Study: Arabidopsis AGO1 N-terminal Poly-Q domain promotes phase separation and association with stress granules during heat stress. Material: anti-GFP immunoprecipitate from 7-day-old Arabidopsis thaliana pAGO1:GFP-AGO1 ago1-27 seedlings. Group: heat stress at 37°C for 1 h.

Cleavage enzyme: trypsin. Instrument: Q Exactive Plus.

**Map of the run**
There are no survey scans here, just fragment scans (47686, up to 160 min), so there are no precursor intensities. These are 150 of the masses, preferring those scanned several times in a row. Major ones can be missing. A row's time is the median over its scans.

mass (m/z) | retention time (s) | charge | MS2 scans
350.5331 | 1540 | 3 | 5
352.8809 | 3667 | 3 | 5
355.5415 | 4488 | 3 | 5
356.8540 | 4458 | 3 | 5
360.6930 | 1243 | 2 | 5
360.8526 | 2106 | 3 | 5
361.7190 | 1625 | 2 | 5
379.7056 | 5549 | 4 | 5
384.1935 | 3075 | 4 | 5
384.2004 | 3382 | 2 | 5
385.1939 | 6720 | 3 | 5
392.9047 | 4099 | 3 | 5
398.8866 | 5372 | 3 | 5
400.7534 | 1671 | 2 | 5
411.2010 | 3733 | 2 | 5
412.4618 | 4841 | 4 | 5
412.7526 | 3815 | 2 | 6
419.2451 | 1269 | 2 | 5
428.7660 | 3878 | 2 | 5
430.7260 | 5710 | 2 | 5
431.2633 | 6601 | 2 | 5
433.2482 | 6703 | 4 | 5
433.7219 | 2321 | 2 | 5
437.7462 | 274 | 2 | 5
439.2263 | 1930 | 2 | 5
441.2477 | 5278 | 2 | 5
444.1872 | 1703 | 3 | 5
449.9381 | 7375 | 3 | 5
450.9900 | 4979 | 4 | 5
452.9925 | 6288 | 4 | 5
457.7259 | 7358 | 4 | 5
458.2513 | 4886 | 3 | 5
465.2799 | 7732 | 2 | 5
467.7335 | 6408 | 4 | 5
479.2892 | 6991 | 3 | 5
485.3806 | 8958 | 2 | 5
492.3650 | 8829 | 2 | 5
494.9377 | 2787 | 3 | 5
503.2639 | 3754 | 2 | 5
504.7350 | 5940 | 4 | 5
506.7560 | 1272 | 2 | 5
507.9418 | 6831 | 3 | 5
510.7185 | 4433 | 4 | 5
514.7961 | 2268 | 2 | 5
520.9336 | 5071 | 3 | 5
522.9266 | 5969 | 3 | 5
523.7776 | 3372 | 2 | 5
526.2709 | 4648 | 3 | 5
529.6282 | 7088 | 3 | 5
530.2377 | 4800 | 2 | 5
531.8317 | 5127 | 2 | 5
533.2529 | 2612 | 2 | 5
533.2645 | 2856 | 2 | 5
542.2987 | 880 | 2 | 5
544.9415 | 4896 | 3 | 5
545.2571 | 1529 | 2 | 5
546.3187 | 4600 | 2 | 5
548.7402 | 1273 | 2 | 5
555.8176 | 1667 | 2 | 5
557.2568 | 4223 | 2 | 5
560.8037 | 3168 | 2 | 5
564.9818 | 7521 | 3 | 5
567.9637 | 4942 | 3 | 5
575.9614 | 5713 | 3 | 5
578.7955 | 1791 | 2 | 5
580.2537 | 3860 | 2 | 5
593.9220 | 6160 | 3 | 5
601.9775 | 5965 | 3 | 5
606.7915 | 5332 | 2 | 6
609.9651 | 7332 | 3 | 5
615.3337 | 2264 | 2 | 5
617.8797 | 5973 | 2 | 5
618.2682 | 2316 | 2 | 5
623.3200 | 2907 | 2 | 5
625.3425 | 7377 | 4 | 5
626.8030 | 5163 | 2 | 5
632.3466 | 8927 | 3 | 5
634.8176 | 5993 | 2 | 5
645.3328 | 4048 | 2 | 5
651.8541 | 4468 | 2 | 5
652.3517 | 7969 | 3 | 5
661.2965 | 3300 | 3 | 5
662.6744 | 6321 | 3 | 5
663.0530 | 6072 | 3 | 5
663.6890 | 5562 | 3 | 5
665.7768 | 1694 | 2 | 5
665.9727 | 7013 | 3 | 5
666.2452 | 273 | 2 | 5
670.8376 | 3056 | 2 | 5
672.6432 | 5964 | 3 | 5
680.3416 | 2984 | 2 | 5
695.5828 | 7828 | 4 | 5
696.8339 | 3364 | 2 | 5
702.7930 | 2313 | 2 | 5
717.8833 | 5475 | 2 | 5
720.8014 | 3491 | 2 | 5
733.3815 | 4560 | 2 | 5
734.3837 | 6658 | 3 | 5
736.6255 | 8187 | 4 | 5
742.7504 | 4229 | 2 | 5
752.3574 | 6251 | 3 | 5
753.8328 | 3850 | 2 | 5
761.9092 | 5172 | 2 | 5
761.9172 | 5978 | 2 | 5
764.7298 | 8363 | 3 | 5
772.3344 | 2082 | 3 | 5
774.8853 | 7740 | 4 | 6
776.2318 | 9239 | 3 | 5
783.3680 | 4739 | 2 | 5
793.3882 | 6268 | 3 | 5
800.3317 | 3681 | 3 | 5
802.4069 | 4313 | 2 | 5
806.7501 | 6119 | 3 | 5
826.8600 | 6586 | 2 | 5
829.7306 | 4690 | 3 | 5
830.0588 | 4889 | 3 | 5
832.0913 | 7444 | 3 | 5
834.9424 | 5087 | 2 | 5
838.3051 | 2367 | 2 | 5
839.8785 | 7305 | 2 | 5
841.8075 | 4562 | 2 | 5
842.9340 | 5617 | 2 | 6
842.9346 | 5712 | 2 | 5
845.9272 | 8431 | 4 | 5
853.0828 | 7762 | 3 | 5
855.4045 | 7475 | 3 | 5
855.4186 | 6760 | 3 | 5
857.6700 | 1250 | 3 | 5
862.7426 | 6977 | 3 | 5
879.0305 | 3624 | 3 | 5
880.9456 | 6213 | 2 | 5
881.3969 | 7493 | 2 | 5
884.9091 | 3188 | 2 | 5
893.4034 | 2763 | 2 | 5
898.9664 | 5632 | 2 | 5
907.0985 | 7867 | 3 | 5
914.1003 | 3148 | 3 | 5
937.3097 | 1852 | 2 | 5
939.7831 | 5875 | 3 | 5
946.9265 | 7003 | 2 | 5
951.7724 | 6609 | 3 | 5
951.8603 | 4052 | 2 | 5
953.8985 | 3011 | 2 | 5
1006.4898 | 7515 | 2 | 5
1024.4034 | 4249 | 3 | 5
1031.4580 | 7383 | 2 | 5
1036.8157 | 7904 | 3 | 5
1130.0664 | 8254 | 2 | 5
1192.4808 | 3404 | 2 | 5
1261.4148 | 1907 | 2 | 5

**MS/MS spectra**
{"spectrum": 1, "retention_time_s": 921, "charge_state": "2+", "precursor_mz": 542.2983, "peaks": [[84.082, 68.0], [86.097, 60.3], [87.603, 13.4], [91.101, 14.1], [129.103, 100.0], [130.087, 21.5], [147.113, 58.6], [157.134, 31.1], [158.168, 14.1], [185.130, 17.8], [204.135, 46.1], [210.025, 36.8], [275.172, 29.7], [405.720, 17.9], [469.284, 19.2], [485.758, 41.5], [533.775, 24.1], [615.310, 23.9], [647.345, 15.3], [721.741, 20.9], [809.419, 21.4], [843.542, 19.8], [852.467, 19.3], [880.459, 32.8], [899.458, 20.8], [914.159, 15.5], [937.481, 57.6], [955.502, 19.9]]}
Candidate peptides:
1. LAQRPENAGK (99%)
From: Cysteine synthase 1 (OASA1, P47998)
Marked peaks: 84.082 [Imm-K-NH3], 86.097 [Imm-L/I], 129.103 [y1-H2O], 130.087 [y1-NH3], 147.113 [y1], 157.134 [a2], 185.130 [b2], 204.135 [y2], 275.172 [y3], 469.284 [b4], 485.758 [y9++], 533.775 [p-NH3++], 615.310 [y6], 809.419 [b7], 852.467 [a8], 880.459 [b8], 899.458 [y8], 937.481 [b9]

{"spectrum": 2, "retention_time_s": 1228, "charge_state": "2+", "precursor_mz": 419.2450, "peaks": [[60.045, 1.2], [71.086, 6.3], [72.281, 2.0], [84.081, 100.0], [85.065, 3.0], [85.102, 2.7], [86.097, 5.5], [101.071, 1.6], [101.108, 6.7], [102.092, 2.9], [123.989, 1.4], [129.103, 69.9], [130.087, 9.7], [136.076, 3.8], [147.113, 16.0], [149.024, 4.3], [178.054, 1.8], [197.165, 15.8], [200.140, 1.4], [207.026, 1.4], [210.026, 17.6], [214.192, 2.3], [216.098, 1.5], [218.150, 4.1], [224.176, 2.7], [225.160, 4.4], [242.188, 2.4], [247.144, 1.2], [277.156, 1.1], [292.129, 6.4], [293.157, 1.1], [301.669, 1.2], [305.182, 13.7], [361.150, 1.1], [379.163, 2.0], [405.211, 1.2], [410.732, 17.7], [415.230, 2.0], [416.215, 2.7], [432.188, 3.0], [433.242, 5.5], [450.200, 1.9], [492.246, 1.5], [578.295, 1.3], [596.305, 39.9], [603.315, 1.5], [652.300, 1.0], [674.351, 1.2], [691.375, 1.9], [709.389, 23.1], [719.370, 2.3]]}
Candidate peptides:
1. KIYQSAK (99%)
From: 2S seed storage protein 3 (AT2S3, P15459)
Marked peaks: 60.045 [Imm-S], 84.081 [Imm-K-NH3], 86.097 [Imm-L/I], 101.071 [Imm-Q], 101.108 [a1], 129.103 [y1-H2O], 130.087 [y1-NH3], 136.076 [Imm-Y], 147.113 [y1], 200.140 [y2-H2O], 214.192 [a2], 218.150 [y2], 224.176 [b2-H2O], 225.160 [b2-NH3], 242.188 [b2], 301.669 [b5-H2O++], 305.182 [y3], 361.150 [internal-YQS-H2O], 379.163 [internal-YQS], 405.211 [internal-IYQ], 410.732 [p-NH3++], 415.230 [y4-H2O], 416.215 [y4-NH3], 433.242 [y4], 450.200 [internal-YQSA], 492.246 [internal-IYQS], 578.295 [y5-H2O], 596.305 [y5], 603.315 [b5-NH3], 674.351 [b6-NH3], 691.375 [b6], 709.389 [y6]

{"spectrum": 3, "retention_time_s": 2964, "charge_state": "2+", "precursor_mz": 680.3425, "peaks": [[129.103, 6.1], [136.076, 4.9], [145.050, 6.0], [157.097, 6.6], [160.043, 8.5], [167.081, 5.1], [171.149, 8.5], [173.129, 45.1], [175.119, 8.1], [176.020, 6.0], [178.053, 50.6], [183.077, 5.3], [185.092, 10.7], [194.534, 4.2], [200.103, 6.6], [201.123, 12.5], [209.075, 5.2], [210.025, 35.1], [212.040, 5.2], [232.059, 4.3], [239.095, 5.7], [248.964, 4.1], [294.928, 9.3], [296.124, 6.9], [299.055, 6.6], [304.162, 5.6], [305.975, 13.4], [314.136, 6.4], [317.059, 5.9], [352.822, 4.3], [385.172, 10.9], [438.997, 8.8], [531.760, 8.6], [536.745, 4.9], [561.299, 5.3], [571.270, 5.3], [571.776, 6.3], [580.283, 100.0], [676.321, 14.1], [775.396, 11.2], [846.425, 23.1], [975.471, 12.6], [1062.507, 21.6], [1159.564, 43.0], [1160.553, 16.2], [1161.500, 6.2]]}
Candidate peptides:
1. SLPSEAVDEKER (99%)
From: Serine hydroxymethyltransferase 1, mitochondrial (SHM1, Q9SZJ5)
Marked peaks: 157.097 [internal-PS-CO], 167.081 [internal-PS-H2O], 173.129 [a2], 175.119 [y1], 185.092 [internal-PS], 201.123 [b2], 296.124 [internal-PSE-H2O], 304.162 [y2], 314.136 [internal-PSE], 385.172 [internal-PSEA], 531.760 [y9++], 561.299 [y4], 571.270 [y10-H2O++], 571.776 [y10-NH3++], 580.283 [y10++], 676.321 [y5], 775.396 [y6], 846.425 [y7], 975.471 [y8], 1062.507 [y9], 1159.564 [y10]

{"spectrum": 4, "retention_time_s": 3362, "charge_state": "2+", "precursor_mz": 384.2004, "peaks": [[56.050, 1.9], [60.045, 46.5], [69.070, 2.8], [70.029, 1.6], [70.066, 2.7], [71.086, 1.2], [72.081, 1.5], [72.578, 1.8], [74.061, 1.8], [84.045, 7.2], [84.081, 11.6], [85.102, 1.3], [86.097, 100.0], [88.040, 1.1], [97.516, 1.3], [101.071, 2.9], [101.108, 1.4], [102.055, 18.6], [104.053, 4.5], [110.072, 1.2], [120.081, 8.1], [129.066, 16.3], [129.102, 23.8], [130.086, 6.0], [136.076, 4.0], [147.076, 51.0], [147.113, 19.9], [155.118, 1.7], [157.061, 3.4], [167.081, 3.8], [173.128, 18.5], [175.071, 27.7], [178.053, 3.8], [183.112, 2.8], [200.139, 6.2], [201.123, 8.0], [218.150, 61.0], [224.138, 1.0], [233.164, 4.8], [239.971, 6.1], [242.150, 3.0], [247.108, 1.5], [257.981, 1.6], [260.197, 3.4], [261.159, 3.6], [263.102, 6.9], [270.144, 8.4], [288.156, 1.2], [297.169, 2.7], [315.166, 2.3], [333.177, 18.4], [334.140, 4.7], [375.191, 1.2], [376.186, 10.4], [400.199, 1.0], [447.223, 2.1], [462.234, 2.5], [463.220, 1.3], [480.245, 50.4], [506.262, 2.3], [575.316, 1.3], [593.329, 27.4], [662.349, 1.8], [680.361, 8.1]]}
Candidate peptides:
1. SSIFDAK (99%)
From: Glyceraldehyde-3-phosphate dehydrogenase GAPC1, cytosolic (GAPC1, P25858) (or a close relative)
Marked peaks: 60.045 [a1], 84.081 [Imm-K-NH3], 86.097 [Imm-L/I], 88.040 [Imm-D], 101.108 [Imm-K], 120.081 [Imm-F], 129.102 [y1-H2O], 130.086 [y1-NH3], 147.076 [a2], 147.113 [y1], 157.061 [b2-H2O], 175.071 [b2], 200.139 [y2-H2O], 201.123 [y2-NH3], 218.150 [y2], 233.164 [internal-IF-CO], 261.159 [internal-IF], 263.102 [internal-FD], 270.144 [b3-H2O], 288.156 [b3], 297.169 [y5++], 315.166 [y3-H2O], 333.177 [y3], 334.140 [internal-FDA], 375.191 [p-H2O++], 376.186 [internal-IFD], 447.223 [internal-IFDA], 462.234 [y4-H2O], 463.220 [y4-NH3], 480.245 [y4], 575.316 [y5-H2O], 593.329 [y5], 662.349 [y6-H2O], 680.361 [y6]

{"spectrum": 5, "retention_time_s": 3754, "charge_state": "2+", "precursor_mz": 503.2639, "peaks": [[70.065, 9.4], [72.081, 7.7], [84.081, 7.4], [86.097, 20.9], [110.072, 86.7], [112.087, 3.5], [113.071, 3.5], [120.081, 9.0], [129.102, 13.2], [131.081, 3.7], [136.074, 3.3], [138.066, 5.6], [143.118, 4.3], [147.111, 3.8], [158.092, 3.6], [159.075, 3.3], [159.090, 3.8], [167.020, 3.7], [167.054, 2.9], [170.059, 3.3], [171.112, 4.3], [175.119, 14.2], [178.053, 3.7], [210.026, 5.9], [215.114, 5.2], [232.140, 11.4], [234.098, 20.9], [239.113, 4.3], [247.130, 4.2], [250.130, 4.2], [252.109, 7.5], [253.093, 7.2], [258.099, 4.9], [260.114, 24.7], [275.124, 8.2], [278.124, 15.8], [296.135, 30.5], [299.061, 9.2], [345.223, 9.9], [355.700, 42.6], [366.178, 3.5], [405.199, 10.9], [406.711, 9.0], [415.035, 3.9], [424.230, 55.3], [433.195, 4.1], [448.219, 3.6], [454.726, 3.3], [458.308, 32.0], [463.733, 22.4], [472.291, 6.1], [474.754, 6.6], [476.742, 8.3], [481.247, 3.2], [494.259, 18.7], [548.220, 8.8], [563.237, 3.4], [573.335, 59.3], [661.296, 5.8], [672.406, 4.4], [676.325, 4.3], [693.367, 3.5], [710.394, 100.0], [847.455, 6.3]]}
Candidate peptides:
1. GTHHDIIGR (99%)
From: Oleosin 18.5 kDa (At4g25140, P29525)
Marked peaks: 86.097 [Imm-L/I], 110.072 [Imm-H], 112.087 [Imm-R-NH3], 131.081 [a2], 143.118 [internal-IG-CO], 158.092 [y1-NH3], 159.075 [b2], 171.112 [internal-IG], 175.119 [y1], 215.114 [y2-NH3], 232.140 [y2], 239.113 [internal-TH], 247.130 [internal-HH-CO], 253.093 [internal-HD], 275.124 [internal-HH], 278.124 [b3-H2O], 296.135 [b3], 345.223 [y3], 355.700 [y6++], 366.178 [internal-HDI], 405.199 [a4], 424.230 [y7++], 433.195 [b4], 458.308 [y4], 474.754 [y8++], 494.259 [p-H2O++], 548.220 [b5], 573.335 [y5], 693.367 [y6-NH3], 710.394 [y6], 847.455 [y7]

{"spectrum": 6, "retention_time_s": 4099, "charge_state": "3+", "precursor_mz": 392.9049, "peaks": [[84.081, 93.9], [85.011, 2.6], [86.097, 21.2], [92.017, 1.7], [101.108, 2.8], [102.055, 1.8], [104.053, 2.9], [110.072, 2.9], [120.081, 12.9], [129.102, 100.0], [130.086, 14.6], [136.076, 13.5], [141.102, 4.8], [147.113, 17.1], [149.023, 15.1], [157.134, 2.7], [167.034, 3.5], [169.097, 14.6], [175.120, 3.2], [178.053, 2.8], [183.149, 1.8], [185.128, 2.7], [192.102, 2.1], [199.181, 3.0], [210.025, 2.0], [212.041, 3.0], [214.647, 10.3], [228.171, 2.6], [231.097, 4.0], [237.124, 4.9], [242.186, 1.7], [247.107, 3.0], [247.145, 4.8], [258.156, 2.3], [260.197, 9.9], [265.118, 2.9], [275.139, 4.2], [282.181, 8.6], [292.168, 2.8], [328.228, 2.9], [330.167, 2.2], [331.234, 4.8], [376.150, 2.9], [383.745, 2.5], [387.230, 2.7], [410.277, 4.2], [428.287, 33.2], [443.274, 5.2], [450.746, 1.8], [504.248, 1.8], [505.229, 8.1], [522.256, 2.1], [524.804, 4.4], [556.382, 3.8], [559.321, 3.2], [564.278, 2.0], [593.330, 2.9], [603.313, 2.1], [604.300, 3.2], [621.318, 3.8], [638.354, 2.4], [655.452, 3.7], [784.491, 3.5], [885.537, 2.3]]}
Candidate peptides:
1. KYTEVKPALK (99%)
From: 5-methyltetrahydropteroyltriglutamate--homocysteine methyltransferase 1 (MS1, O50008) (or a close relative)
Marked peaks: 84.081 [Imm-K-NH3], 86.097 [Imm-L/I], 101.108 [a1], 102.055 [Imm-E], 129.102 [y1-H2O], 130.086 [y1-NH3], 136.076 [Imm-Y], 147.113 [y1], 214.647 [y4++], 242.186 [y2-H2O], 260.197 [y2], 275.139 [b2-NH3], 282.181 [internal-PAL], 292.168 [b2], 328.228 [y6++], 330.167 [internal-TEV], 331.234 [y3], 383.745 [y7-H2O++], 387.230 [p-NH3+++], 410.277 [y4-H2O], 428.287 [y4], 443.274 [y8++], 450.746 [b8-NH3++], 504.248 [b4-H2O], 505.229 [b4-NH3], 522.256 [b4], 524.804 [y9++], 556.382 [y5], 593.330 [a5], 603.313 [b5-H2O], 604.300 [b5-NH3], 621.318 [b5], 655.452 [y6], 784.491 [y7], 885.537 [y8]

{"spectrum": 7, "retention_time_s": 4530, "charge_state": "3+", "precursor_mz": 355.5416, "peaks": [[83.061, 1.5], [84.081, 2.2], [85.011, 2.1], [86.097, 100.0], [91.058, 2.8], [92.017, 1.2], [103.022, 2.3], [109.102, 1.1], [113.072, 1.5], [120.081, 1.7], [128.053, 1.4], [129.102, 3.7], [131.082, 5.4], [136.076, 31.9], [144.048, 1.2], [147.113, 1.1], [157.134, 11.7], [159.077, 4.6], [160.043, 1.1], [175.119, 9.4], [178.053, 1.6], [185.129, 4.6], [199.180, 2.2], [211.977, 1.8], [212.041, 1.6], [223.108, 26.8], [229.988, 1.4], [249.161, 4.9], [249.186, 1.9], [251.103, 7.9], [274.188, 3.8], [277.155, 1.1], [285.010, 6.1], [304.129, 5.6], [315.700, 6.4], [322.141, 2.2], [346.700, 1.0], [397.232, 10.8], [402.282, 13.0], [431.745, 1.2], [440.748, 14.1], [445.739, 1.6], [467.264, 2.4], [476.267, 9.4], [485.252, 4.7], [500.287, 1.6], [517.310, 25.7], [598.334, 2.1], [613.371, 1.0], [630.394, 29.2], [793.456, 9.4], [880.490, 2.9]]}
Candidate peptides:
1. LASYLDKVR (99%)
From: Keratin, type I cytoskeletal 10 (KRT10, P13645, Homo sapiens) (or a close relative), a common contaminant
Marked peaks: 84.081 [Imm-K-NH3], 86.097 [Imm-L/I], 131.082 [internal-AS-CO], 136.076 [Imm-Y], 157.134 [a2], 159.077 [internal-AS], 175.119 [y1], 185.129 [b2], 223.108 [internal-SY-CO], 249.161 [internal-YL-CO], 251.103 [internal-SY], 274.188 [y2], 277.155 [internal-YL], 304.129 [internal-ASY-H2O], 315.700 [y5++], 322.141 [internal-ASY], 397.232 [y6++], 402.282 [y3], 431.745 [y7-H2O++], 440.748 [y7++], 467.264 [y8-H2O++], 476.267 [y8++], 500.287 [y4-NH3], 517.310 [y4], 613.371 [y5-NH3], 630.394 [y5], 793.456 [y6], 880.490 [y7]

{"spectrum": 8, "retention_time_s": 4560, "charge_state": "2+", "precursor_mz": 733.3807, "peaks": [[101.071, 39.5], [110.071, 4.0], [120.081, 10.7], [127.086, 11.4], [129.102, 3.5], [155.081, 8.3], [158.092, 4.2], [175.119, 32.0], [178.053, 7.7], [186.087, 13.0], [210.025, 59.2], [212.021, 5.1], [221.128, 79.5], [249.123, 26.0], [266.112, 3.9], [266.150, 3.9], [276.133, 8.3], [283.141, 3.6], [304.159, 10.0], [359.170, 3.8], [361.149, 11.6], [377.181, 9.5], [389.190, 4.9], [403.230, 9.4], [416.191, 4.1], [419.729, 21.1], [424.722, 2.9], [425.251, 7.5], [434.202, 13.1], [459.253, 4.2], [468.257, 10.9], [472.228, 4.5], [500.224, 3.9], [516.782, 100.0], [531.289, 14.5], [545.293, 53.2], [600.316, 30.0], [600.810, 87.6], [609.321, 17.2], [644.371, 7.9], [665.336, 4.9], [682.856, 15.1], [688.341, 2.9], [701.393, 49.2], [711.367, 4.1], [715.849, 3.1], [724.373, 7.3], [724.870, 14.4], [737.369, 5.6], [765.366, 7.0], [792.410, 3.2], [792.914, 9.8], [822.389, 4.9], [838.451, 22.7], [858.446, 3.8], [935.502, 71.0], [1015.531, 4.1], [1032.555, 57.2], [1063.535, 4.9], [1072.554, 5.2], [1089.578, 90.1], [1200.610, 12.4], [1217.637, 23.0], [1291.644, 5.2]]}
Candidate peptides:
1. TFQGPPHGIQVER (99%)
From: Ribulose bisphosphate carboxylase large chain (rbcL, O03042)
Marked peaks: 101.071 [Imm-Q], 110.071 [Imm-H], 120.081 [Imm-F], 127.086 [internal-GP-CO], 155.081 [internal-GP], 158.092 [y1-NH3], 175.119 [y1], 186.087 [internal-QG], 221.128 [a2], 249.123 [b2], 276.133 [internal-FQ], 283.141 [internal-QGP], 304.159 [y2], 359.170 [b3-H2O], 377.181 [b3], 389.190 [internal-GPPH], 403.230 [y3], 416.191 [b4-H2O], 419.729 [y7++], 434.202 [b4], 459.253 [y8-H2O++], 468.257 [y8++], 516.782 [y9++], 531.289 [y4], 545.293 [y10++], 600.316 [y11-H2O++], 600.810 [y11-NH3++], 609.321 [y11++], 644.371 [y5], 682.856 [y12++], 701.393 [y6], 724.373 [p-H2O++], 724.870 [p-NH3++], 737.369 [a7], 765.366 [b7], 822.389 [b8], 838.451 [y7], 935.502 [y8], 1015.531 [y9-NH3], 1032.555 [y9], 1063.535 [b10], 1072.554 [y10-NH3], 1089.578 [y10], 1200.610 [y11-NH3], 1217.637 [y11], 1291.644 [b12]

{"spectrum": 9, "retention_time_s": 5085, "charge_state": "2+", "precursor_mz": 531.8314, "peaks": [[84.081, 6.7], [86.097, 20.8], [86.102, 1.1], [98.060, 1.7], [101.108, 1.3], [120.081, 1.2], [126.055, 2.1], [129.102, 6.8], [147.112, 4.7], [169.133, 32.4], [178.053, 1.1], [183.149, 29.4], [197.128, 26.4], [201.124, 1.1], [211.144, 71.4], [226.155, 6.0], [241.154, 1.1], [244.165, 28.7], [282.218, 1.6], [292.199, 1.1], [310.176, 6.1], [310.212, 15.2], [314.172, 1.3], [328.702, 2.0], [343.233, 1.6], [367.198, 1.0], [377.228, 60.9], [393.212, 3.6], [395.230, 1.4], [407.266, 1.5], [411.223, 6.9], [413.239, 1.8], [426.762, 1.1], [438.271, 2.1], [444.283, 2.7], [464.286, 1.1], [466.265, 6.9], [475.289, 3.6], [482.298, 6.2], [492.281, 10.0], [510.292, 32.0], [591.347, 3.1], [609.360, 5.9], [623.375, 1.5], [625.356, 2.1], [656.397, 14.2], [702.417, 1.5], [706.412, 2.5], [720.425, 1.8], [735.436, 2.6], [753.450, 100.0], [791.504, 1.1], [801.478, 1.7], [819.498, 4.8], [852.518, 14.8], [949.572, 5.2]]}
Candidate peptides:
1. LPVPP(ox)VTVPK (75%)
From: Bifunctional inhibitor/plant lipid transfer protein/seed storage helical domain-containing protein (AN1_LOCUS7698, A0A654ESF6), if the peptide is right
Marked peaks: 84.081 [Imm-K-NH3], 86.097 [Imm-L/I], 101.108 [Imm-K], 129.102 [y1-H2O], 147.112 [y1], 169.133 [internal-PV-CO], 183.149 [a2], 197.128 [internal-PV], 201.124 [internal-VT], 211.144 [b2], 226.155 [y2-H2O], 244.165 [y2], 282.218 [a3], 292.199 [b3-H2O], 310.176 [internal-VPP(ox)], 310.212 [b3], 314.172 [internal-P(ox)VT], 328.702 [y6++], 343.233 [y3], 377.228 [y7++], 407.266 [b4], 411.223 [internal-PP(ox)VT], 413.239 [internal-P(ox)VTV], 426.762 [y8++], 444.283 [y4], 475.289 [y9++], 510.292 [internal-PP(ox)VTV], 656.397 [y6], 702.417 [b7-H2O], 720.425 [b7], 735.436 [y7-H2O], 753.450 [y7], 791.504 [a8], 819.498 [b8], 852.518 [y8], 949.572 [y9]

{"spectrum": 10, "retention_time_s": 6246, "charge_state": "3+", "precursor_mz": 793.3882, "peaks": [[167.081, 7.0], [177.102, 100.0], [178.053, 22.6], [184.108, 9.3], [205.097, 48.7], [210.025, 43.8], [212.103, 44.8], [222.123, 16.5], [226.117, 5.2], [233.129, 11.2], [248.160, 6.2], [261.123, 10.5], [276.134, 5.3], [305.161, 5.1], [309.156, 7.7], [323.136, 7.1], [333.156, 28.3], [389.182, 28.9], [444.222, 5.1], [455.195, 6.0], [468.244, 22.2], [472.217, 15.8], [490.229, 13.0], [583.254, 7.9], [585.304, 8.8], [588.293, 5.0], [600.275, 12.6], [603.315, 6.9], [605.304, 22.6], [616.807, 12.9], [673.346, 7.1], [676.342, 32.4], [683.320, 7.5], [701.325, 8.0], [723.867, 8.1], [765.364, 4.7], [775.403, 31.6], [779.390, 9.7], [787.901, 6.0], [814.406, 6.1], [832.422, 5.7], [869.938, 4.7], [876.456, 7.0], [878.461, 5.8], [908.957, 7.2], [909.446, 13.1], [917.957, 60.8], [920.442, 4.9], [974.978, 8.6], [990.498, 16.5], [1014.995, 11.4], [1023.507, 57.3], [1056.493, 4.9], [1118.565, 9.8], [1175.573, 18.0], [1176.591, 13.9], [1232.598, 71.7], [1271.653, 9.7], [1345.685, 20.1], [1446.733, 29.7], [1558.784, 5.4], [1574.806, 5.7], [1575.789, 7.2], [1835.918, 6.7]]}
Candidate peptides:
1. GFQPNPYQTLGGGANTVAHGYTK (99%)
From: Aquaporin PIP1-3 (PIP1-3, Q08733)
Marked peaks: 177.102 [a2], 184.108 [internal-PN-CO], 205.097 [b2], 212.103 [internal-PN], 226.117 [internal-QP], 233.129 [internal-PY-CO], 248.160 [y2], 261.123 [internal-PY], 276.134 [internal-FQ], 305.161 [a3], 309.156 [internal-PNP], 333.156 [b3], 389.182 [internal-PYQ], 468.244 [y4], 472.217 [internal-PNPY], 490.229 [internal-PYQT], 588.293 [y12++], 600.275 [internal-PNPYQ], 603.315 [internal-PYQTL], 605.304 [y5], 616.807 [y13++], 673.346 [y14++], 676.342 [y6], 701.325 [internal-PNPYQT], 723.867 [y15++], 775.403 [y7], 779.390 [y16-NH3++], 787.901 [y16++], 876.456 [y8], 908.957 [y18-H2O++], 909.446 [y18-NH3++], 917.957 [y18++], 974.978 [y19++], 990.498 [y9], 1014.995 [y20-NH3++], 1023.507 [y20++], 1118.565 [y11], 1175.573 [y12], 1232.598 [y13], 1345.685 [y14], 1446.733 [y15], 1574.806 [y16]

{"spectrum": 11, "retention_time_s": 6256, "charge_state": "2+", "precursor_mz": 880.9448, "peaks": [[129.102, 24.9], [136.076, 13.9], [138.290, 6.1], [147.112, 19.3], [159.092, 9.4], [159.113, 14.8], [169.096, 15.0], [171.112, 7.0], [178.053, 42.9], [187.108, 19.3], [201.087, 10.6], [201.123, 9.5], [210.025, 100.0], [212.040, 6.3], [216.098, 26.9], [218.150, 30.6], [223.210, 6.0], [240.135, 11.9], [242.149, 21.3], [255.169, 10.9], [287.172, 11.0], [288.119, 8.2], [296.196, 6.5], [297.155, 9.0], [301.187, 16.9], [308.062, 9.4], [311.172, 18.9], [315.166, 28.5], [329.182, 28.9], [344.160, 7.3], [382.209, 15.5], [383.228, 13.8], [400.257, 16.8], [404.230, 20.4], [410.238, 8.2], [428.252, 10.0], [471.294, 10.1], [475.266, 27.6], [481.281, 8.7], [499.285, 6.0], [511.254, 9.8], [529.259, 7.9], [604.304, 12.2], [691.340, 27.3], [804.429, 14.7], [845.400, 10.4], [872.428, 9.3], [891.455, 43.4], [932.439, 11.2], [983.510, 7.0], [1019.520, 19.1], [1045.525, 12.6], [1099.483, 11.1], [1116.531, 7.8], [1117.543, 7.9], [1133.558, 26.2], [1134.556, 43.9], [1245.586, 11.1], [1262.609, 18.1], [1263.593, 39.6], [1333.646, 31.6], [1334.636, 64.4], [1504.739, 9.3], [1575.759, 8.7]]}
Candidate peptides:
1. VSAGLAENQSLSEAWAK (99%)
From: Photosystem II CP47 reaction center protein (psbB, P56777)
Marked peaks: 129.102 [y1-H2O], 147.112 [y1], 159.092 [Imm-W], 159.113 [a2], 169.096 [b2-H2O], 171.112 [internal-GL], 187.108 [b2], 201.087 [internal-AE], 201.123 [y2-NH3], 216.098 [internal-QS], 218.150 [y2], 240.135 [b3-H2O], 242.149 [internal-AGL], 287.172 [a4], 288.119 [internal-SEA], 297.155 [b4-H2O], 311.172 [internal-QSL-H2O], 315.166 [b4], 329.182 [internal-QSL], 400.257 [a5], 404.230 [y3], 410.238 [b5-H2O], 428.252 [b5], 471.294 [a6], 475.266 [y4], 481.281 [b6-H2O], 499.285 [b6], 604.304 [y5], 691.340 [y6], 804.429 [y7], 872.428 [p-NH3++], 891.455 [y8], 1019.520 [y9], 1116.531 [y10-NH3], 1117.543 [y10-NH3 isotope], 1133.558 [y10], 1245.586 [y11-NH3], 1262.609 [y11], 1333.646 [y12]

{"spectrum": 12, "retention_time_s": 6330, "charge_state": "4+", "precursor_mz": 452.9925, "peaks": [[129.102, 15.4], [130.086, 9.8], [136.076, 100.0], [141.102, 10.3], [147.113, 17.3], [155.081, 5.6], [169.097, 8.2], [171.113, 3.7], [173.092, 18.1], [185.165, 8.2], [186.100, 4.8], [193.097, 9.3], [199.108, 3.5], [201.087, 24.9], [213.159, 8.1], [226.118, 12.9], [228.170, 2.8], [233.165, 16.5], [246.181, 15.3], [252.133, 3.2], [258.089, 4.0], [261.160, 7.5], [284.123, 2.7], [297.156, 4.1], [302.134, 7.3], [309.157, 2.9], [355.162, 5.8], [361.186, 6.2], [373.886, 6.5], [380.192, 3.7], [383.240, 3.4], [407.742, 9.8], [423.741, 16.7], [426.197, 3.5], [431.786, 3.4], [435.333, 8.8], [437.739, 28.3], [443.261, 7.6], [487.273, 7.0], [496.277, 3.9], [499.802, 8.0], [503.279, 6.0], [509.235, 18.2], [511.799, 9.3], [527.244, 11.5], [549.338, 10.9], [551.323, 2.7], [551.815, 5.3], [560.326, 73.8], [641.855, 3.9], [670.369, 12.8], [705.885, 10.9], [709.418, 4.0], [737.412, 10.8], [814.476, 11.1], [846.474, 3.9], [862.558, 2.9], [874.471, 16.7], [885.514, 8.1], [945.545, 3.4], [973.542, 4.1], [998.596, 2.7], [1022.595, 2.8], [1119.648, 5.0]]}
Candidate peptides:
1. AETPAGYPC(cam)IRPIHVK (99%)
From: Germin-like protein subfamily 3 member 1 (GLP1, P94040)
Marked peaks: 129.102 [y1-H2O], 130.086 [y1-NH3], 136.076 [Imm-Y], 141.102 [internal-PA-CO], 147.113 [y1], 169.097 [internal-PA], 171.113 [internal-TP-CO], 173.092 [a2], 199.108 [internal-TP], 201.087 [b2], 226.118 [internal-PAG], 228.170 [y2-H2O], 246.181 [y2], 258.089 [internal-PC(cam)], 284.123 [b3-H2O], 302.134 [b3], 373.886 [y9+++], 383.240 [y3], 431.786 [y7++], 503.279 [y13+++], 509.235 [b6-H2O], 511.799 [y8++], 527.244 [b6], 551.815 [y9-NH3++], 560.326 [y9++], 641.855 [y10++], 670.369 [y11++], 705.885 [y12++], 737.412 [internal-PC(cam)IRPI], 862.558 [y7], 1022.595 [y8], 1119.648 [y9]

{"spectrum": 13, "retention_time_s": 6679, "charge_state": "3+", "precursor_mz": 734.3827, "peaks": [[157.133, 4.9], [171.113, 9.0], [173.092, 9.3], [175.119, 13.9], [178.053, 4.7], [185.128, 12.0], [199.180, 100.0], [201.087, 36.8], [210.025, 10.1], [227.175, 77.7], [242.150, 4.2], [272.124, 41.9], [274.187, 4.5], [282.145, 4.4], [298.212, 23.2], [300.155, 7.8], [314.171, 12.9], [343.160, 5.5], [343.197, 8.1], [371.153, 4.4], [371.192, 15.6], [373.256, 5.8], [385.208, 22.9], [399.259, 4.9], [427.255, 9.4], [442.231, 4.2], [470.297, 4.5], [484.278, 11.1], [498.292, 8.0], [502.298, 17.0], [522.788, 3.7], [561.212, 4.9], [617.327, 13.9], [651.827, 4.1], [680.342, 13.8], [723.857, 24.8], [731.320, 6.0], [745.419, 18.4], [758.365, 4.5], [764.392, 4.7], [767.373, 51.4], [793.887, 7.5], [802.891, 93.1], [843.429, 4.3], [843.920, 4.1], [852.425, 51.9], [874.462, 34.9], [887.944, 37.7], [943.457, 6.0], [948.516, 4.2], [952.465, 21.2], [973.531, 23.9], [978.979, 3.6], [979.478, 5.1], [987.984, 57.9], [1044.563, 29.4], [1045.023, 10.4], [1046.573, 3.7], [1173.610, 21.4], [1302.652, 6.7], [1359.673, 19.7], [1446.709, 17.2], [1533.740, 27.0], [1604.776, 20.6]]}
Candidate peptides:
1. ILAEAVASSGEEAVEKDEVVR (99%)
From: Annexin D4 (ANN4, Q9ZVJ6)
Marked peaks: 157.133 [internal-LA-CO], 171.113 [internal-AV], 173.092 [internal-AE-CO], 175.119 [y1], 185.128 [internal-LA], 199.180 [a2], 201.087 [internal-AE], 227.175 [b2], 242.150 [internal-AVA], 272.124 [internal-AEA], 274.187 [y2], 282.145 [internal-EAV-H2O], 298.212 [b3], 300.155 [internal-EAV], 314.171 [internal-LAE], 371.192 [internal-AEAV], 373.256 [y3], 385.208 [internal-LAEA], 399.259 [a4], 427.255 [b4], 470.297 [a5], 498.292 [b5], 502.298 [y4], 522.788 [y9++], 617.327 [y5], 651.827 [y11++], 680.342 [y12++], 723.857 [y13++], 745.419 [y6], 758.365 [y14-H2O++], 767.373 [y14++], 793.887 [y15-H2O++], 802.891 [y15++], 843.920 [y16-NH3++], 852.425 [y16++], 874.462 [y7], 887.944 [y17++], 943.457 [y18-H2O++], 952.465 [y18++], 973.531 [y8], 978.979 [y19-H2O++], 979.478 [y19-NH3++], 987.984 [y19++], 1044.563 [y9], 1173.610 [y10], 1302.652 [y11], 1359.673 [y12], 1446.709 [y13], 1533.740 [y14], 1604.776 [y15]

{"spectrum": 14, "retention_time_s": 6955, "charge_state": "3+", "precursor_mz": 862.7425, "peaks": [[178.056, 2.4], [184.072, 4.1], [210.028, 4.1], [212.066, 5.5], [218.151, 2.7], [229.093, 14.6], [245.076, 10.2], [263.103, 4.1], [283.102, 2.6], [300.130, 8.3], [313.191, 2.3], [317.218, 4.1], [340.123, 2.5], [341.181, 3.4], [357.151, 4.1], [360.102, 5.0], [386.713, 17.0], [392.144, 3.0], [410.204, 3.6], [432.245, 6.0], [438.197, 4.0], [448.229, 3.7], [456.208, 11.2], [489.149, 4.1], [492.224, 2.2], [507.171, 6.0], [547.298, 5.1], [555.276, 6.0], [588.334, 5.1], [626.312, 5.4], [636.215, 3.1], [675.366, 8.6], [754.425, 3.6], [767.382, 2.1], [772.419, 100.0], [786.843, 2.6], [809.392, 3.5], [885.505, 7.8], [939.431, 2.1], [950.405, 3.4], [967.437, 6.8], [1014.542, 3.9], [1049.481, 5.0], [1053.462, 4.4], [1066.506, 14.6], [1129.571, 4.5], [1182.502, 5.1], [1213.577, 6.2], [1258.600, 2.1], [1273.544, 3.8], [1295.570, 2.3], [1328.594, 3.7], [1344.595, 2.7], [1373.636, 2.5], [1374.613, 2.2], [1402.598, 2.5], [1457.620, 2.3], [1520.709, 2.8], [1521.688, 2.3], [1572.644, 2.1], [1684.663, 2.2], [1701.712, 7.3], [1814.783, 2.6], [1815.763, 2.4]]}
Candidate peptides:
1. NNAGYPHNVVFDEDEIPSGVDVAK (99%)
From: Plastocyanin major isoform, chloroplastic (DRT112, P42699)
Marked peaks: 212.066 [b2-NH3], 218.151 [y2], 229.093 [b2], 245.076 [internal-DE], 263.103 [internal-FD], 283.102 [b3-NH3], 300.130 [b3], 317.218 [y3], 340.123 [b4-NH3], 341.181 [internal-PSGV], 357.151 [b4], 360.102 [internal-DED], 386.713 [y8++], 392.144 [internal-FDE], 432.245 [y4], 448.229 [internal-PHNV], 456.208 [internal-PSGVD], 489.149 [internal-DEDE], 507.171 [internal-FDED], 547.298 [internal-PHNVV], 555.276 [internal-PSGVDV], 588.334 [y6], 675.366 [y7], 772.419 [y8], 786.843 [b14++], 885.505 [y9], 950.405 [b9-NH3], 967.437 [b9], 1014.542 [y10], 1049.481 [b10-NH3], 1066.506 [b10], 1129.571 [y11], 1213.577 [b11], 1328.594 [b12], 1373.636 [y13], 1520.709 [y14], 1701.712 [b15], 1814.783 [b16]

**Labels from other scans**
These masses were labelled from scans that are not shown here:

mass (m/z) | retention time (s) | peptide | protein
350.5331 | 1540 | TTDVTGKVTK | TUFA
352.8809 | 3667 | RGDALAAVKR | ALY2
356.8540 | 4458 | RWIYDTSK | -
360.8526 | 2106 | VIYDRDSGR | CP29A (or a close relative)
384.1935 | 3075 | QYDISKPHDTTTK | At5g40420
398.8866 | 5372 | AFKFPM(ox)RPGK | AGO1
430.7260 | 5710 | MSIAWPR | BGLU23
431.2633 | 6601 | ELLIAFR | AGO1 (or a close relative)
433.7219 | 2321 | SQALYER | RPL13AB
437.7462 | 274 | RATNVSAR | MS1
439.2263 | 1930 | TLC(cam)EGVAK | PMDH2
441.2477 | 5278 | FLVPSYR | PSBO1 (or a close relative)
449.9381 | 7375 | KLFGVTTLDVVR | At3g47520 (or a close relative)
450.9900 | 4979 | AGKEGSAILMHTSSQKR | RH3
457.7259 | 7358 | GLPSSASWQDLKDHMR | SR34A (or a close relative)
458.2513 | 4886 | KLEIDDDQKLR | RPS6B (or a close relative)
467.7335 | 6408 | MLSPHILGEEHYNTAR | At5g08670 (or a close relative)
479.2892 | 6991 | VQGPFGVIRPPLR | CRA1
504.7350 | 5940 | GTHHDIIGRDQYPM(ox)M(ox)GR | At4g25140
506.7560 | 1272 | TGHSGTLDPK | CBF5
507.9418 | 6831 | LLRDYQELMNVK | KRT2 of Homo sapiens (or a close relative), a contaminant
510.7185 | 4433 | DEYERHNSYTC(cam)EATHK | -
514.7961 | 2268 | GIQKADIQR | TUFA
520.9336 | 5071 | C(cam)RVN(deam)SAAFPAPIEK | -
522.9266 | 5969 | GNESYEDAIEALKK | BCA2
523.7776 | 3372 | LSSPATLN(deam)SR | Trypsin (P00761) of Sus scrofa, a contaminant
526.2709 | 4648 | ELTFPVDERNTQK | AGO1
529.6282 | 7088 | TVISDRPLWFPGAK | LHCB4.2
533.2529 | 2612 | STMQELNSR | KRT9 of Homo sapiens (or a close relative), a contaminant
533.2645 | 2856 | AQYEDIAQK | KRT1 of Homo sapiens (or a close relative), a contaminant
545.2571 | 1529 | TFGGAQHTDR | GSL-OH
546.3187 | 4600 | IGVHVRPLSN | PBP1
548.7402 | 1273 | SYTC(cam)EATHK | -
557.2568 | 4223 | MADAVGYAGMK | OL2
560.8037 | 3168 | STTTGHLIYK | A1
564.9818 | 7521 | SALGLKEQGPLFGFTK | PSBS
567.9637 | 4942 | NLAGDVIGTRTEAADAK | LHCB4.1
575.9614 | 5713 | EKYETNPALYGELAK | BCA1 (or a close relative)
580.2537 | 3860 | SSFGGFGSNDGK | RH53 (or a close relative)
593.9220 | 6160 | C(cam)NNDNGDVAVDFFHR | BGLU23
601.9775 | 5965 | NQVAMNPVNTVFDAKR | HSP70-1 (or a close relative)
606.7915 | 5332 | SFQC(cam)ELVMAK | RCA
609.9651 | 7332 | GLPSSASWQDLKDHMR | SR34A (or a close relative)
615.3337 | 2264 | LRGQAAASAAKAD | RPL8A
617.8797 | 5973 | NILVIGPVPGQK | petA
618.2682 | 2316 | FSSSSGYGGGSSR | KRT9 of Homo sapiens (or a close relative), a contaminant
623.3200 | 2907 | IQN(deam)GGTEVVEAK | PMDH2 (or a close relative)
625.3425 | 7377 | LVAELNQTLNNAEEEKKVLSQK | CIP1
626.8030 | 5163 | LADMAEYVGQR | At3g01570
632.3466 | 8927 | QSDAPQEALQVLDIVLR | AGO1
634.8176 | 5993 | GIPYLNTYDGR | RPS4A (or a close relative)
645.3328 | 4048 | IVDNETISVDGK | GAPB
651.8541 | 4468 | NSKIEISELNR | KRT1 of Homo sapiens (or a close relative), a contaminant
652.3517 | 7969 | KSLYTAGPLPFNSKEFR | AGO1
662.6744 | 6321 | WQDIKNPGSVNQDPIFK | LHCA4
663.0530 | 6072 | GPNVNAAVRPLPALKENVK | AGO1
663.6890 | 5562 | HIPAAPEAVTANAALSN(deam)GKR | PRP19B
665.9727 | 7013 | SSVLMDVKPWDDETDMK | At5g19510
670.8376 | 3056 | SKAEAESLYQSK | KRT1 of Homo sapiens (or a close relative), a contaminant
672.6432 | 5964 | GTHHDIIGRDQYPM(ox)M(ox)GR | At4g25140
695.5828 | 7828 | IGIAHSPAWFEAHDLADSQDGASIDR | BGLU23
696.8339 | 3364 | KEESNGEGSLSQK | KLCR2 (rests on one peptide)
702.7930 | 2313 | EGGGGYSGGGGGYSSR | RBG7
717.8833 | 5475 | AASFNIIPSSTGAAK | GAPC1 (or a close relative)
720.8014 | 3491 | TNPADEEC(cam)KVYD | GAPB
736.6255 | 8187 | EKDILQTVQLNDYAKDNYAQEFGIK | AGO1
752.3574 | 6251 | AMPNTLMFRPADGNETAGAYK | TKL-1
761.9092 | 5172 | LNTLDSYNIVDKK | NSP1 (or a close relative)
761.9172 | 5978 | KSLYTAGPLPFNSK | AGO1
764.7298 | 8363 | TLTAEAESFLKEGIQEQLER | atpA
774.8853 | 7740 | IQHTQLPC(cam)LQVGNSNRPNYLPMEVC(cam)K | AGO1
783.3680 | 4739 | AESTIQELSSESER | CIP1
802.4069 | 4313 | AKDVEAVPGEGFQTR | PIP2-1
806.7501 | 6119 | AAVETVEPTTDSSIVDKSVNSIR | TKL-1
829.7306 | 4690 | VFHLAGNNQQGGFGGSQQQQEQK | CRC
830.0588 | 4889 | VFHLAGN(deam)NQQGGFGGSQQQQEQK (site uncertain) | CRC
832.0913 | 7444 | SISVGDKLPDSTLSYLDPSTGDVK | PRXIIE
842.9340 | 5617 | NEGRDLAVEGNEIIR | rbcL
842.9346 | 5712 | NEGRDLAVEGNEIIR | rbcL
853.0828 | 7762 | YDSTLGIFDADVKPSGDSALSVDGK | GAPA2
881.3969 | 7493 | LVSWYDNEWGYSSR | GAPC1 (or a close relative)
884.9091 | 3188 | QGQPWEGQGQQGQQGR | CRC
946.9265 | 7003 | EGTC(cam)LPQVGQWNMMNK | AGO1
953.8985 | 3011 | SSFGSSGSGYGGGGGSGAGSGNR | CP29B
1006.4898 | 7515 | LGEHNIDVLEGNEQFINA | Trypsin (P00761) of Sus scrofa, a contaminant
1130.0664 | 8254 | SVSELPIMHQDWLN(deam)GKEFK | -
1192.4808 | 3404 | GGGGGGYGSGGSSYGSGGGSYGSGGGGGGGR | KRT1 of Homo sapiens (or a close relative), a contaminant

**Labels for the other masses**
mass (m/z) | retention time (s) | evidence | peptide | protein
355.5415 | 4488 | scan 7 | LASYLDKVR | KRT10 of Homo sapiens (or a close relative), a contaminant
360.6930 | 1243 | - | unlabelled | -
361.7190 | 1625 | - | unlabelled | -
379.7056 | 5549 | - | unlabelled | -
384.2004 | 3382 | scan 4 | SSIFDAK | GAPC1 (or a close relative)
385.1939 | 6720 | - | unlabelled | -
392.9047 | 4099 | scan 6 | KYTEVKPALK | MS1 (or a close relative)
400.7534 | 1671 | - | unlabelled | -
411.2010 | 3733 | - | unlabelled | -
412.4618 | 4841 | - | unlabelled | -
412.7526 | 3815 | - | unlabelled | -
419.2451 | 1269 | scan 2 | KIYQSAK | AT2S3
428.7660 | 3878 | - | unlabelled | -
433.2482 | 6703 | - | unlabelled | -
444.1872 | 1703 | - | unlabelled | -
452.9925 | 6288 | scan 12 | AETPAGYPC(cam)IRPIHVK | GLP1
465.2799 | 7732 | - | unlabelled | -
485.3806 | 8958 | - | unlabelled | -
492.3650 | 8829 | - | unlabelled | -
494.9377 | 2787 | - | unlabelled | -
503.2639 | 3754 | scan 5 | GTHHDIIGR | At4g25140
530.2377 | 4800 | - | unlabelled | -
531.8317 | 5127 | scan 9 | LPVPP(ox)VTVPK (uncertain) | Bifunctional inhibitor/plant lipid transfer protein/seed storage helical domain-containing protein (A0A654ESF6), if the peptide is right
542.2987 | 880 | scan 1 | LAQRPENAGK | OASA1
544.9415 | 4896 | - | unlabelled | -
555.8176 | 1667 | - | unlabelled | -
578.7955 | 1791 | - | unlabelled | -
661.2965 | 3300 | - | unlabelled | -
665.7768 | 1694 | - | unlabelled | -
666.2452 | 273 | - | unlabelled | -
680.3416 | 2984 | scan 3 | SLPSEAVDEKER | SHM1
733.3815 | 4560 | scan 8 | TFQGPPHGIQVER | rbcL
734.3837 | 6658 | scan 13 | ILAEAVASSGEEAVEKDEVVR | ANN4
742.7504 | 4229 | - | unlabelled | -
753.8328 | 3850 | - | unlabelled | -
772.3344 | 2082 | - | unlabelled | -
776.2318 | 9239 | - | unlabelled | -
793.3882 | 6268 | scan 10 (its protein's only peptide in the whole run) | GFQPNPYQTLGGGANTVAHGYTK | PIP1-3 (rests on one peptide)
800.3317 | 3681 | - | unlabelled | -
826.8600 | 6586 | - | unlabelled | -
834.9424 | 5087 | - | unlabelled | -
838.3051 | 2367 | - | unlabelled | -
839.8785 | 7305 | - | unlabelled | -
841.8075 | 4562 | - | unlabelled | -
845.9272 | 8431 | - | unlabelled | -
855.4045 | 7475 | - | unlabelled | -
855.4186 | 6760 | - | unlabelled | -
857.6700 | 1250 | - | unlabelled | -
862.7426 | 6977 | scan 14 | NNAGYPHNVVFDEDEIPSGVDVAK | DRT112
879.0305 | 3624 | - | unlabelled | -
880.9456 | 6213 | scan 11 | VSAGLAENQSLSEAWAK | psbB
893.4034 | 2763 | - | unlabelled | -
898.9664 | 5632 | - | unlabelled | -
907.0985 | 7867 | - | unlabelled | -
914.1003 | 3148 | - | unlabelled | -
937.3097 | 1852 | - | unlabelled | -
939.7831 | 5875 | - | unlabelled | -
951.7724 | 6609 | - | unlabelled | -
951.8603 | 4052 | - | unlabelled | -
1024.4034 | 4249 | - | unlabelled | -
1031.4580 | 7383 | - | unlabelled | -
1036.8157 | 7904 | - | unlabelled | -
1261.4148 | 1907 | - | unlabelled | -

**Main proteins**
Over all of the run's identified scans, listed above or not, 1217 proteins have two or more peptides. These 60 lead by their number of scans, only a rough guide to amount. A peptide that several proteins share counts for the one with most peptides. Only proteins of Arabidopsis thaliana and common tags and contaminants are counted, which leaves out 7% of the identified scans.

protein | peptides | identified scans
Protein argonaute 1 (AGO1, O04379) | 102 | 1017
Ribulose bisphosphate carboxylase large chain (rbcL, O03042) | 45 | 496
COP1-interactive protein 1 (CIP1, F4JZY1) | 92 | 354
Oleosin 21.2 kDa (At5g40420, Q39165) | 24 | 310
Green fluorescent protein (GFP, P42212, Aequorea victoria) | 19 | 299
Oleosin 18.5 kDa (At4g25140, P29525) | 13 | 236
Trypsin (P00761, Sus scrofa), a common contaminant | 27 | 194
Ribulose bisphosphate carboxylase/oxygenase activase, chloroplastic (RCA, P10896) | 39 | 192
Oleosin 20.3 kDa (OL2, Q42431) | 19 | 179
12S seed storage protein CRC (CRC, Q96318) | 31 | 176
Heat shock 70 kDa protein 1 (HSP70-1, P22953) | 33 | 174
Nucleolin 1 (NUCL1, Q9FVQ1) | 28 | 172
Oleosin 5 (At3g01570, Q9SS98) | 13 | 163
Keratin, type I cytoskeletal 10 (KRT10, P13645, Homo sapiens), a common contaminant | 30 | 156
NAB domain-containing protein (At1g64330, A0A5S9WRX0) | 38 | 148
Ubiquitin-ribosomal protein eL40z fusion protein (RPL40A, B9DHA6) | 9 | 147
Beta-glucosidase 23 (BGLU23, Q9SR37) | 21 | 125
ATP synthase subunit beta, chloroplastic (atpB, P19366) | 29 | 123
Keratin, type II cytoskeletal 1 (KRT1, P04264, Homo sapiens), a common contaminant | 29 | 122
Elongation factor 1-alpha 1 (A1, P0DH99) | 21 | 115
Elongation factor Tu, chloroplastic (TUFA, P17745) | 19 | 115
DEAD-box ATP-dependent RNA helicase 3, chloroplastic (RH3, Q8L7S8) | 36 | 112
Dehydrin ERD14 (ERD14, P42763) | 14 | 103
Keratin, type II cytoskeletal 2 epidermal (KRT2, P35908, Homo sapiens), a common contaminant | 32 | 102
PYK10-binding protein 1 (PBP1, O04314) | 16 | 101
Chlorophyll a-b binding protein 2, chloroplastic (LHCB1.1, P0CJ48) (or a close relative) | 16 | 99
Phragmoplastin DRP1A (DRP1A, P42697) | 34 | 98
Transketolase-1, chloroplastic (TKL-1, Q8RWV0) | 28 | 92
ATP synthase subunit alpha, chloroplastic (atpA, P56757) | 23 | 92
DEAD-box ATP-dependent RNA helicase 11 (RH11, Q8LA13) | 33 | 90
Dynamin-2B (DRP2B, Q9LQ55) | 34 | 87
Glycine-rich RNA-binding protein 8 (RBG8, Q03251) | 9 | 86
12S seed storage protein CRA1 (CRA1, P15455) | 24 | 81
Glyceraldehyde-3-phosphate dehydrogenase GAPB, chloroplastic (GAPB, P25857) | 20 | 80
Glycine-rich RNA-binding protein 7 (RBG7, Q03250) | 13 | 76
Beta carbonic anhydrase 1, chloroplastic (BCA1, P27140) | 18 | 74
Fructose-bisphosphate aldolase 2, chloroplastic (FBA2, Q944G9) | 20 | 73
V-type proton ATPase catalytic subunit A (VHA-A, O23654) | 22 | 72
Chloroplast stem-loop binding protein of 41 kDa b, chloroplastic (CSP41B, Q9SA52) | 20 | 72
Glutamine synthetase, chloroplastic/mitochondrial (GLN2, Q43127) | 16 | 72
Germin-like protein subfamily 3 member 1 (GLP1, P94040) | 5 | 71
Jacalin-related lectin 34 (JAL34, O04310) | 21 | 70
Keratin, type I cytoskeletal 9 (KRT9, P35527, Homo sapiens), a common contaminant | 16 | 69
Actin-2 (ACT2, Q96292) | 22 | 68
Elongation factor 2 (LOS1, Q9ASR1) | 24 | 67
5-methyltetrahydropteroyltriglutamate--homocysteine methyltransferase 1 (MS1, O50008) | 26 | 66
Heat shock 70 kDa protein 10, mitochondrial (HSP70-10, Q9LDZ0) | 22 | 65
DNA/RNA-binding protein Alba-like domain-containing protein (AN1_LOCUS6637, A0A654EPD5) | 14 | 65
Pre-mRNA-processing-splicing factor 8A (PRP8A, Q9SSD2) | 27 | 63
Phosphoglycerate kinase 1, chloroplastic (PGK1, Q9LD57) | 19 | 62
Serine hydroxymethyltransferase 1, mitochondrial (SHM1, Q9SZJ5) | 22 | 61
Heat shock 70 kDa protein 6, chloroplastic (HSP70-6, Q9STW6) | 22 | 59
BAG family molecular chaperone regulator 7 (BAG7, Q9LVA0) | 17 | 59
Ribonuclease TUDOR 1 (TSN1, Q8VZG7) | 28 | 58
Glycolate oxidase 1 (GLO1, Q9LRR9) | 18 | 55
Catalase-3 (CAT3, Q42547) | 17 | 55
Chaperonin 60 subunit beta 1, chloroplastic (CPN60B1, P21240) | 23 | 54
Large ribosomal subunit protein uL3z (ARP1, P17094) | 19 | 53
Serine/arginine-rich splicing factor SR34A (SR34A, A2RVS6) | 15 | 53
Large ribosomal subunit protein uL4y (RPL4D, P49691) | 18 | 51

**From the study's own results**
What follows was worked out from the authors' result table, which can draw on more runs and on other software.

# Proteins co-purifying with GFP-tagged ARGONAUTE1 from heat-stressed Arabidopsis thaliana seedlings

ARGONAUTE1 (AGO1) is the main effector of microRNA- and siRNA-guided silencing in Arabidopsis, and a short heat stress at 37°C sends it into cytoplasmic condensates that contain stress-granule and siRNA-body components. Seven-day-old seedlings expressing GFP-AGO1 from the native AGO1 promoter in the ago1-27 mutant background were heated for 1 h at 37°C. GFP-AGO1 was then pulled down with anti-GFP beads. The same pull-down from heat-stressed wild-type Col-0 seedlings, which carry no GFP, served as the background control.

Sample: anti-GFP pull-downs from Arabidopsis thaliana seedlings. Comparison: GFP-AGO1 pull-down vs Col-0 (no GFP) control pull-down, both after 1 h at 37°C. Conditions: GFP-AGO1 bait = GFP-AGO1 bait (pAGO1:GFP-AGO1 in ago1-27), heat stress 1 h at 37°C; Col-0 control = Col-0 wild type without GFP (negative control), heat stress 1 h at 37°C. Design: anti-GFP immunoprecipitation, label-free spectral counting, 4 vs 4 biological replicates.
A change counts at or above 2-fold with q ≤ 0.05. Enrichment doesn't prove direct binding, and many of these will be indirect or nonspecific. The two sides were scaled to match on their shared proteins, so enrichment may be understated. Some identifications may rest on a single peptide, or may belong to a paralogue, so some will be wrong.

Of 3147 proteins tested, 129 were enriched.

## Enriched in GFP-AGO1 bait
Gene name,Name,Fold change,Replicates agreeing
AGO1,Protein argonaute 1,1100x,4/4
EIF4B2,Eukaryotic translation initiation factor 4B2,36x,4/4
EIF4G,Eukaryotic translation initiation factor 4G,34x,4/4
HSP70-9,"Heat shock 70 kDa protein 9, mitochondrial",33x,4/4
AT1G24300,GYF domain-containing protein,28x,4/4
RH8,DEAD-box ATP-dependent RNA helicase 8,28x,4/4
RH53,"DEAD-box ATP-dependent RNA helicase 53, mitochondrial",27x,4/4
AT5G40490.1,RNA-binding (RRM/RBD/RNP motifs) f...,24x,4/4
TAF15B,Transcription initiation factor TFIID subunit 15b,23x,4/4
DCP5,Protein decapping 5,21x,4/4
At1g02080,transcription regulators,21x,4/4
AT5G43960.1,Nuclear transport factor 2 (NTF2) ...,20x,4/4
At3g62530,ARM repeat superfamily protein,18x,4/4
ECT2,YTH domain-containing protein ECT2,16x,4/4
At5g19370,"Rhodanese-like/PpiC domain-containing protein 12, chloroplastic",15x,4/4
RGGC,RGG repeats nuclear RNA binding protein C,15x,4/4
At2g31060,elongation factor family protein,15x,4/4
RPL35A,Large ribosomal subunit protein uL29z,14x,4/4
RGGA/RGGC,RGG repeats nuclear RNA binding protein A,13x,4/4
RH9,"DEAD-box ATP-dependent RNA helicase 9, mitochondrial",12x,4/4
CHLD,"Magnesium-chelatase subunit ChlD, chloroplastic",12x,4/4
CID7,Polyadenylate-binding protein-interacting protein 7,12x,4/4
MENB,"1,4-dihydroxy-2-naphthoyl-CoA synthase, peroxisomal",11x,4/4
VCS,Enhancer of mRNA-decapping protein 4,11x,4/4
At2g34040,Apoptosis inhibitory protein 5 (API5),11x,4/4
HSP90-6,"Heat shock protein 90-6, mitochondrial",11x,4/4
At2g25890,Oleosin family protein,11x,4/4
HSP70-10,"Heat shock 70 kDa protein 10, mitochondrial",11x,4/4
ERF1-2/ERF1-3,Eukaryotic peptide chain release factor subunit 1-2,10x,4/4
MPPbeta,"Probable mitochondrial-processing peptidase subunit beta, mitochondrial",9.9x,4/4
RZ1A,Glycine-rich RNA-binding protein RZ1A,9.8x,4/4
At5g52840,"Probable NADH dehydrogenase [ubiquinone] 1 alpha subcomplex subunit 5, mitochondrial",9.7x,4/4
SE,Serrate RNA effector molecule,9.6x,4/4
CP29A,"29 kDa ribonucleoprotein, chloroplastic",9.5x,4/4
MOS1,Protein MODIFIER OF SNC1 1,9.5x,4/4
At1g13190,RNA-binding (RRM/RBD/RNP motifs) f...,9.5x,4/4
AT2S1,2S seed storage protein 1,9.2x,4/4
RZ1C,Glycine-rich RNA-binding protein RZ1C,9.2x,4/4
RH52,DEAD-box ATP-dependent RNA helicase 52,9.1x,4/4
BRN1,RNA-binding protein BRN1,8.9x,4/4
EIF(ISO)4G1,Eukaryotic translation initiation factor isoform 4G-1,8.5x,4/4
At3g08740,elongation factor P (EF-P) family ...,8.5x,4/4
At2g33410,RNA-binding (RRM/RBD/RNP motifs) f...,8.3x,4/4
At5g11770,"NADH dehydrogenase [ubiquinone] iron-sulfur protein 7, mitochondrial",8.3x,4/4
CID11/CID12,Polyadenylate-binding protein-interacting protein 11,8.1x,4/4
RH50,DEAD-box ATP-dependent RNA helicase 50,8x,4/4
ABCF1,ABC transporter F family member 1,8x,4/4
EIF4E1,Eukaryotic translation initiation factor 4E-1,7.9x,4/4
RH11,DEAD-box ATP-dependent RNA helicase 11,7.7x,4/4
MORF1,"Multiple organellar RNA editing factor 1, mitochondrial",7.7x,4/4
NTF2,Nuclear transport factor 2,7.7x,4/4
MORF8,"Multiple organellar RNA editing factor 8, chloroplastic/mitochondrial",7.6x,4/4
RPS24B,Small ribosomal subunit protein eS24y,7.4x,4/4
At1g27090,glycine-rich protein,7.3x,4/4
RPS27A/RPS27B,Small ribosomal subunit protein eS27z,7.1x,4/4
At1g62080,UPF0540 protein At1g62080,7x,4/4
AT2S3,2S seed storage protein 3,6.8x,4/4
PAB4,Polyadenylate-binding protein 4,6.7x,4/4
RH40,DEAD-box ATP-dependent RNA helicase 40,6.6x,4/4
RGGB,RGG repeats nuclear RNA binding protein B,6.3x,4/4
RH30,DEAD-box ATP-dependent RNA helicase 30,6.2x,4/4
AGD7,ADP-ribosylation factor GTPase-activating protein AGD7,6x,4/4
EMB1467,"NADH dehydrogenase [ubiquinone] iron-sulfur protein 1, mitochondrial",5.9x,4/4
PORB,"Protochlorophyllide reductase B, chloroplastic",5.8x,4/4
RPL4D,Large ribosomal subunit protein uL4y,5.7x,4/4
EIN2,Ethylene-insensitive protein 2,5.6x,4/4
NRPB2,DNA-directed RNA polymerase II subunit 2,5.5x,4/4
PAB8,Polyadenylate-binding protein 8,5.3x,4/4
JAL4,Jacalin-related lectin 4,5.3x,4/4
RH37,DEAD-box ATP-dependent RNA helicase 37,5x,4/4
RPL32A,Large ribosomal subunit protein eL32z,4.8x,4/4
At2g05830,Methylthioribose-1-phosphate isomerase,4.8x,4/4
ABH1,Nuclear cap-binding protein subunit 1,4.3x,4/4
UBA2C,UBP1-associated protein 2C,4.3x,4/4
At1g02150,Pentatricopeptide repeat-containing protein At1g02150,4x,4/4
NAD9,NADH dehydrogenase [ubiquinone] iron-sulfur protein 3,3.8x,4/4
APF2,Aspartyl protease family protein 2,3.7x,4/4
PAB2,Polyadenylate-binding protein 2,3.7x,4/4
At1g76010,Alba DNA/RNA-binding protein,3.4x,4/4

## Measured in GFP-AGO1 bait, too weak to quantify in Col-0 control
Gene name,Protein,Replicates detected
PXG2,Peroxygenase 2,4/4
At3g50370,unknown protein,4/4
EXA1,Protein ESSENTIAL FOR POTEXVIRUS ACCUMULATION 1,4/4
At1g33680,KH domain-containing protein,4/4
GRP23,Pentatricopeptide repeat-containing protein At1g10270,4/4
XRN3,5'-3' exoribonuclease 3,4/4
PAT1,Protein PAT1 homolog,4/4
At1g27430,GYF domain-containing protein,4/4
AGO5,Protein argonaute 5,4/4
At1g52730,Transducin/WD40 repeat-like superf...,4/4
At3g25150,Nuclear transport factor 2 (NTF2) ...,4/4
UPF1,Regulator of nonsense transcripts 1 homolog,4/4
At4g01290,unknown protein,4/4
RH12,DEAD-box ATP-dependent RNA helicase 12,4/4
AT1G56050.1,GTP-binding protein-related,4/4
EIF4B1,Eukaryotic translation initiation factor 4B1,4/4
RH26,DEAD-box ATP-dependent RNA helicase 26,4/4
OL3,Oleosin 14.9 kDa,4/4
At3g15590,"Pentatricopeptide repeat-containing protein At3g15590, mitochondrial",4/4
At1g14710,hydroxyproline-rich glycoprotein f...,4/4
At1g18660,zinc finger (C3HC4-type RING finge...,4/4
PPR336,Small ribosomal subunit protein mS86 (rPPR1),4/4
LARP1A,La-related protein 1A,4/4
At5g39080,HXXXD-type acyl-transferase family...,4/4
At4g26650,RNA-binding (RRM/RBD/RNP motifs) f...,4/4
At3g04760,"Pentatricopeptide repeat-containing protein At3g04760, chloroplastic",4/4
At4g15545,Uncharacterized protein At4g15545,4/4
NUP1,Nuclear pore complex protein NUP1,4/4
TOR1,Microtubule-associated protein TORTIFOLIA1,4/4
UBP13/UBP12,Ubiquitin C-terminal hydrolase 13,4/4
SCD1,DENN domain and WD repeat-containing protein SCD1,4/4
LARP1C,La-related protein 1C,4/4
FLK,Flowering locus K homology domain,4/4
ML1,Protein MEI2-like 1,4/4
RBP47B,Polyadenylate-binding protein RBP47B,4/4
At3g62730,unknown protein,4/4
AT1G29350,Kinase-related protein of unknown ...,4/4
RPL24B,Large ribosomal subunit protein eL24y,4/4
At4g12640,RNA recognition motif (RRM)-contai...,4/4
At2g02160,Zinc finger CCCH domain-containing protein 17,4/4
RBP47C/RBP47C',Polyadenylate-binding protein RBP47C,4/4
DRG1/DRG2,Developmentally-regulated G-protein 1,4/4
KIN14A,Kinesin-like protein KIN-14A,4/4
NCBP,Eukaryotic translation initiation factor NCBP,4/4
At1g80270,"Pentatricopeptide repeat-containing protein At1g80270, mitochondrial",4/4
NSP5,Thiohydroximate-O-sulfate sulfur/sulfate-lyase (nitrile-forming) NSP5,4/4
CSP4,Cold shock domain-containing protein 4,4/4
EMB1796,"Pentatricopeptide repeat-containing protein At3g49240, mitochondrial",4/4
LTP8,Non-specific lipid-transfer protein 8,4/4
At4g32605,Mitochondrial glycoprotein family ...,4/4

Many of the co-purifying proteins are known cytoplasmic RNA-granule components: translation initiation factors eIF4G and eIF4B2, the DEAD-box helicase RH8, RGG-repeat RNA-binding proteins, the m6A reader ECT2 and the PAB-interacting protein CID7, along with the decay factors DCP5, PAT1 and UPF1 and another Argonaute, AGO5. The seed oil-body protein peroxygenase 2 is also detected, and it may reflect co-sedimenting oil bodies rather than a direct partner. Some organellar proteins such as mitochondrial HSP70-9 and chloroplast CHLD likewise appear and should be treated with caution.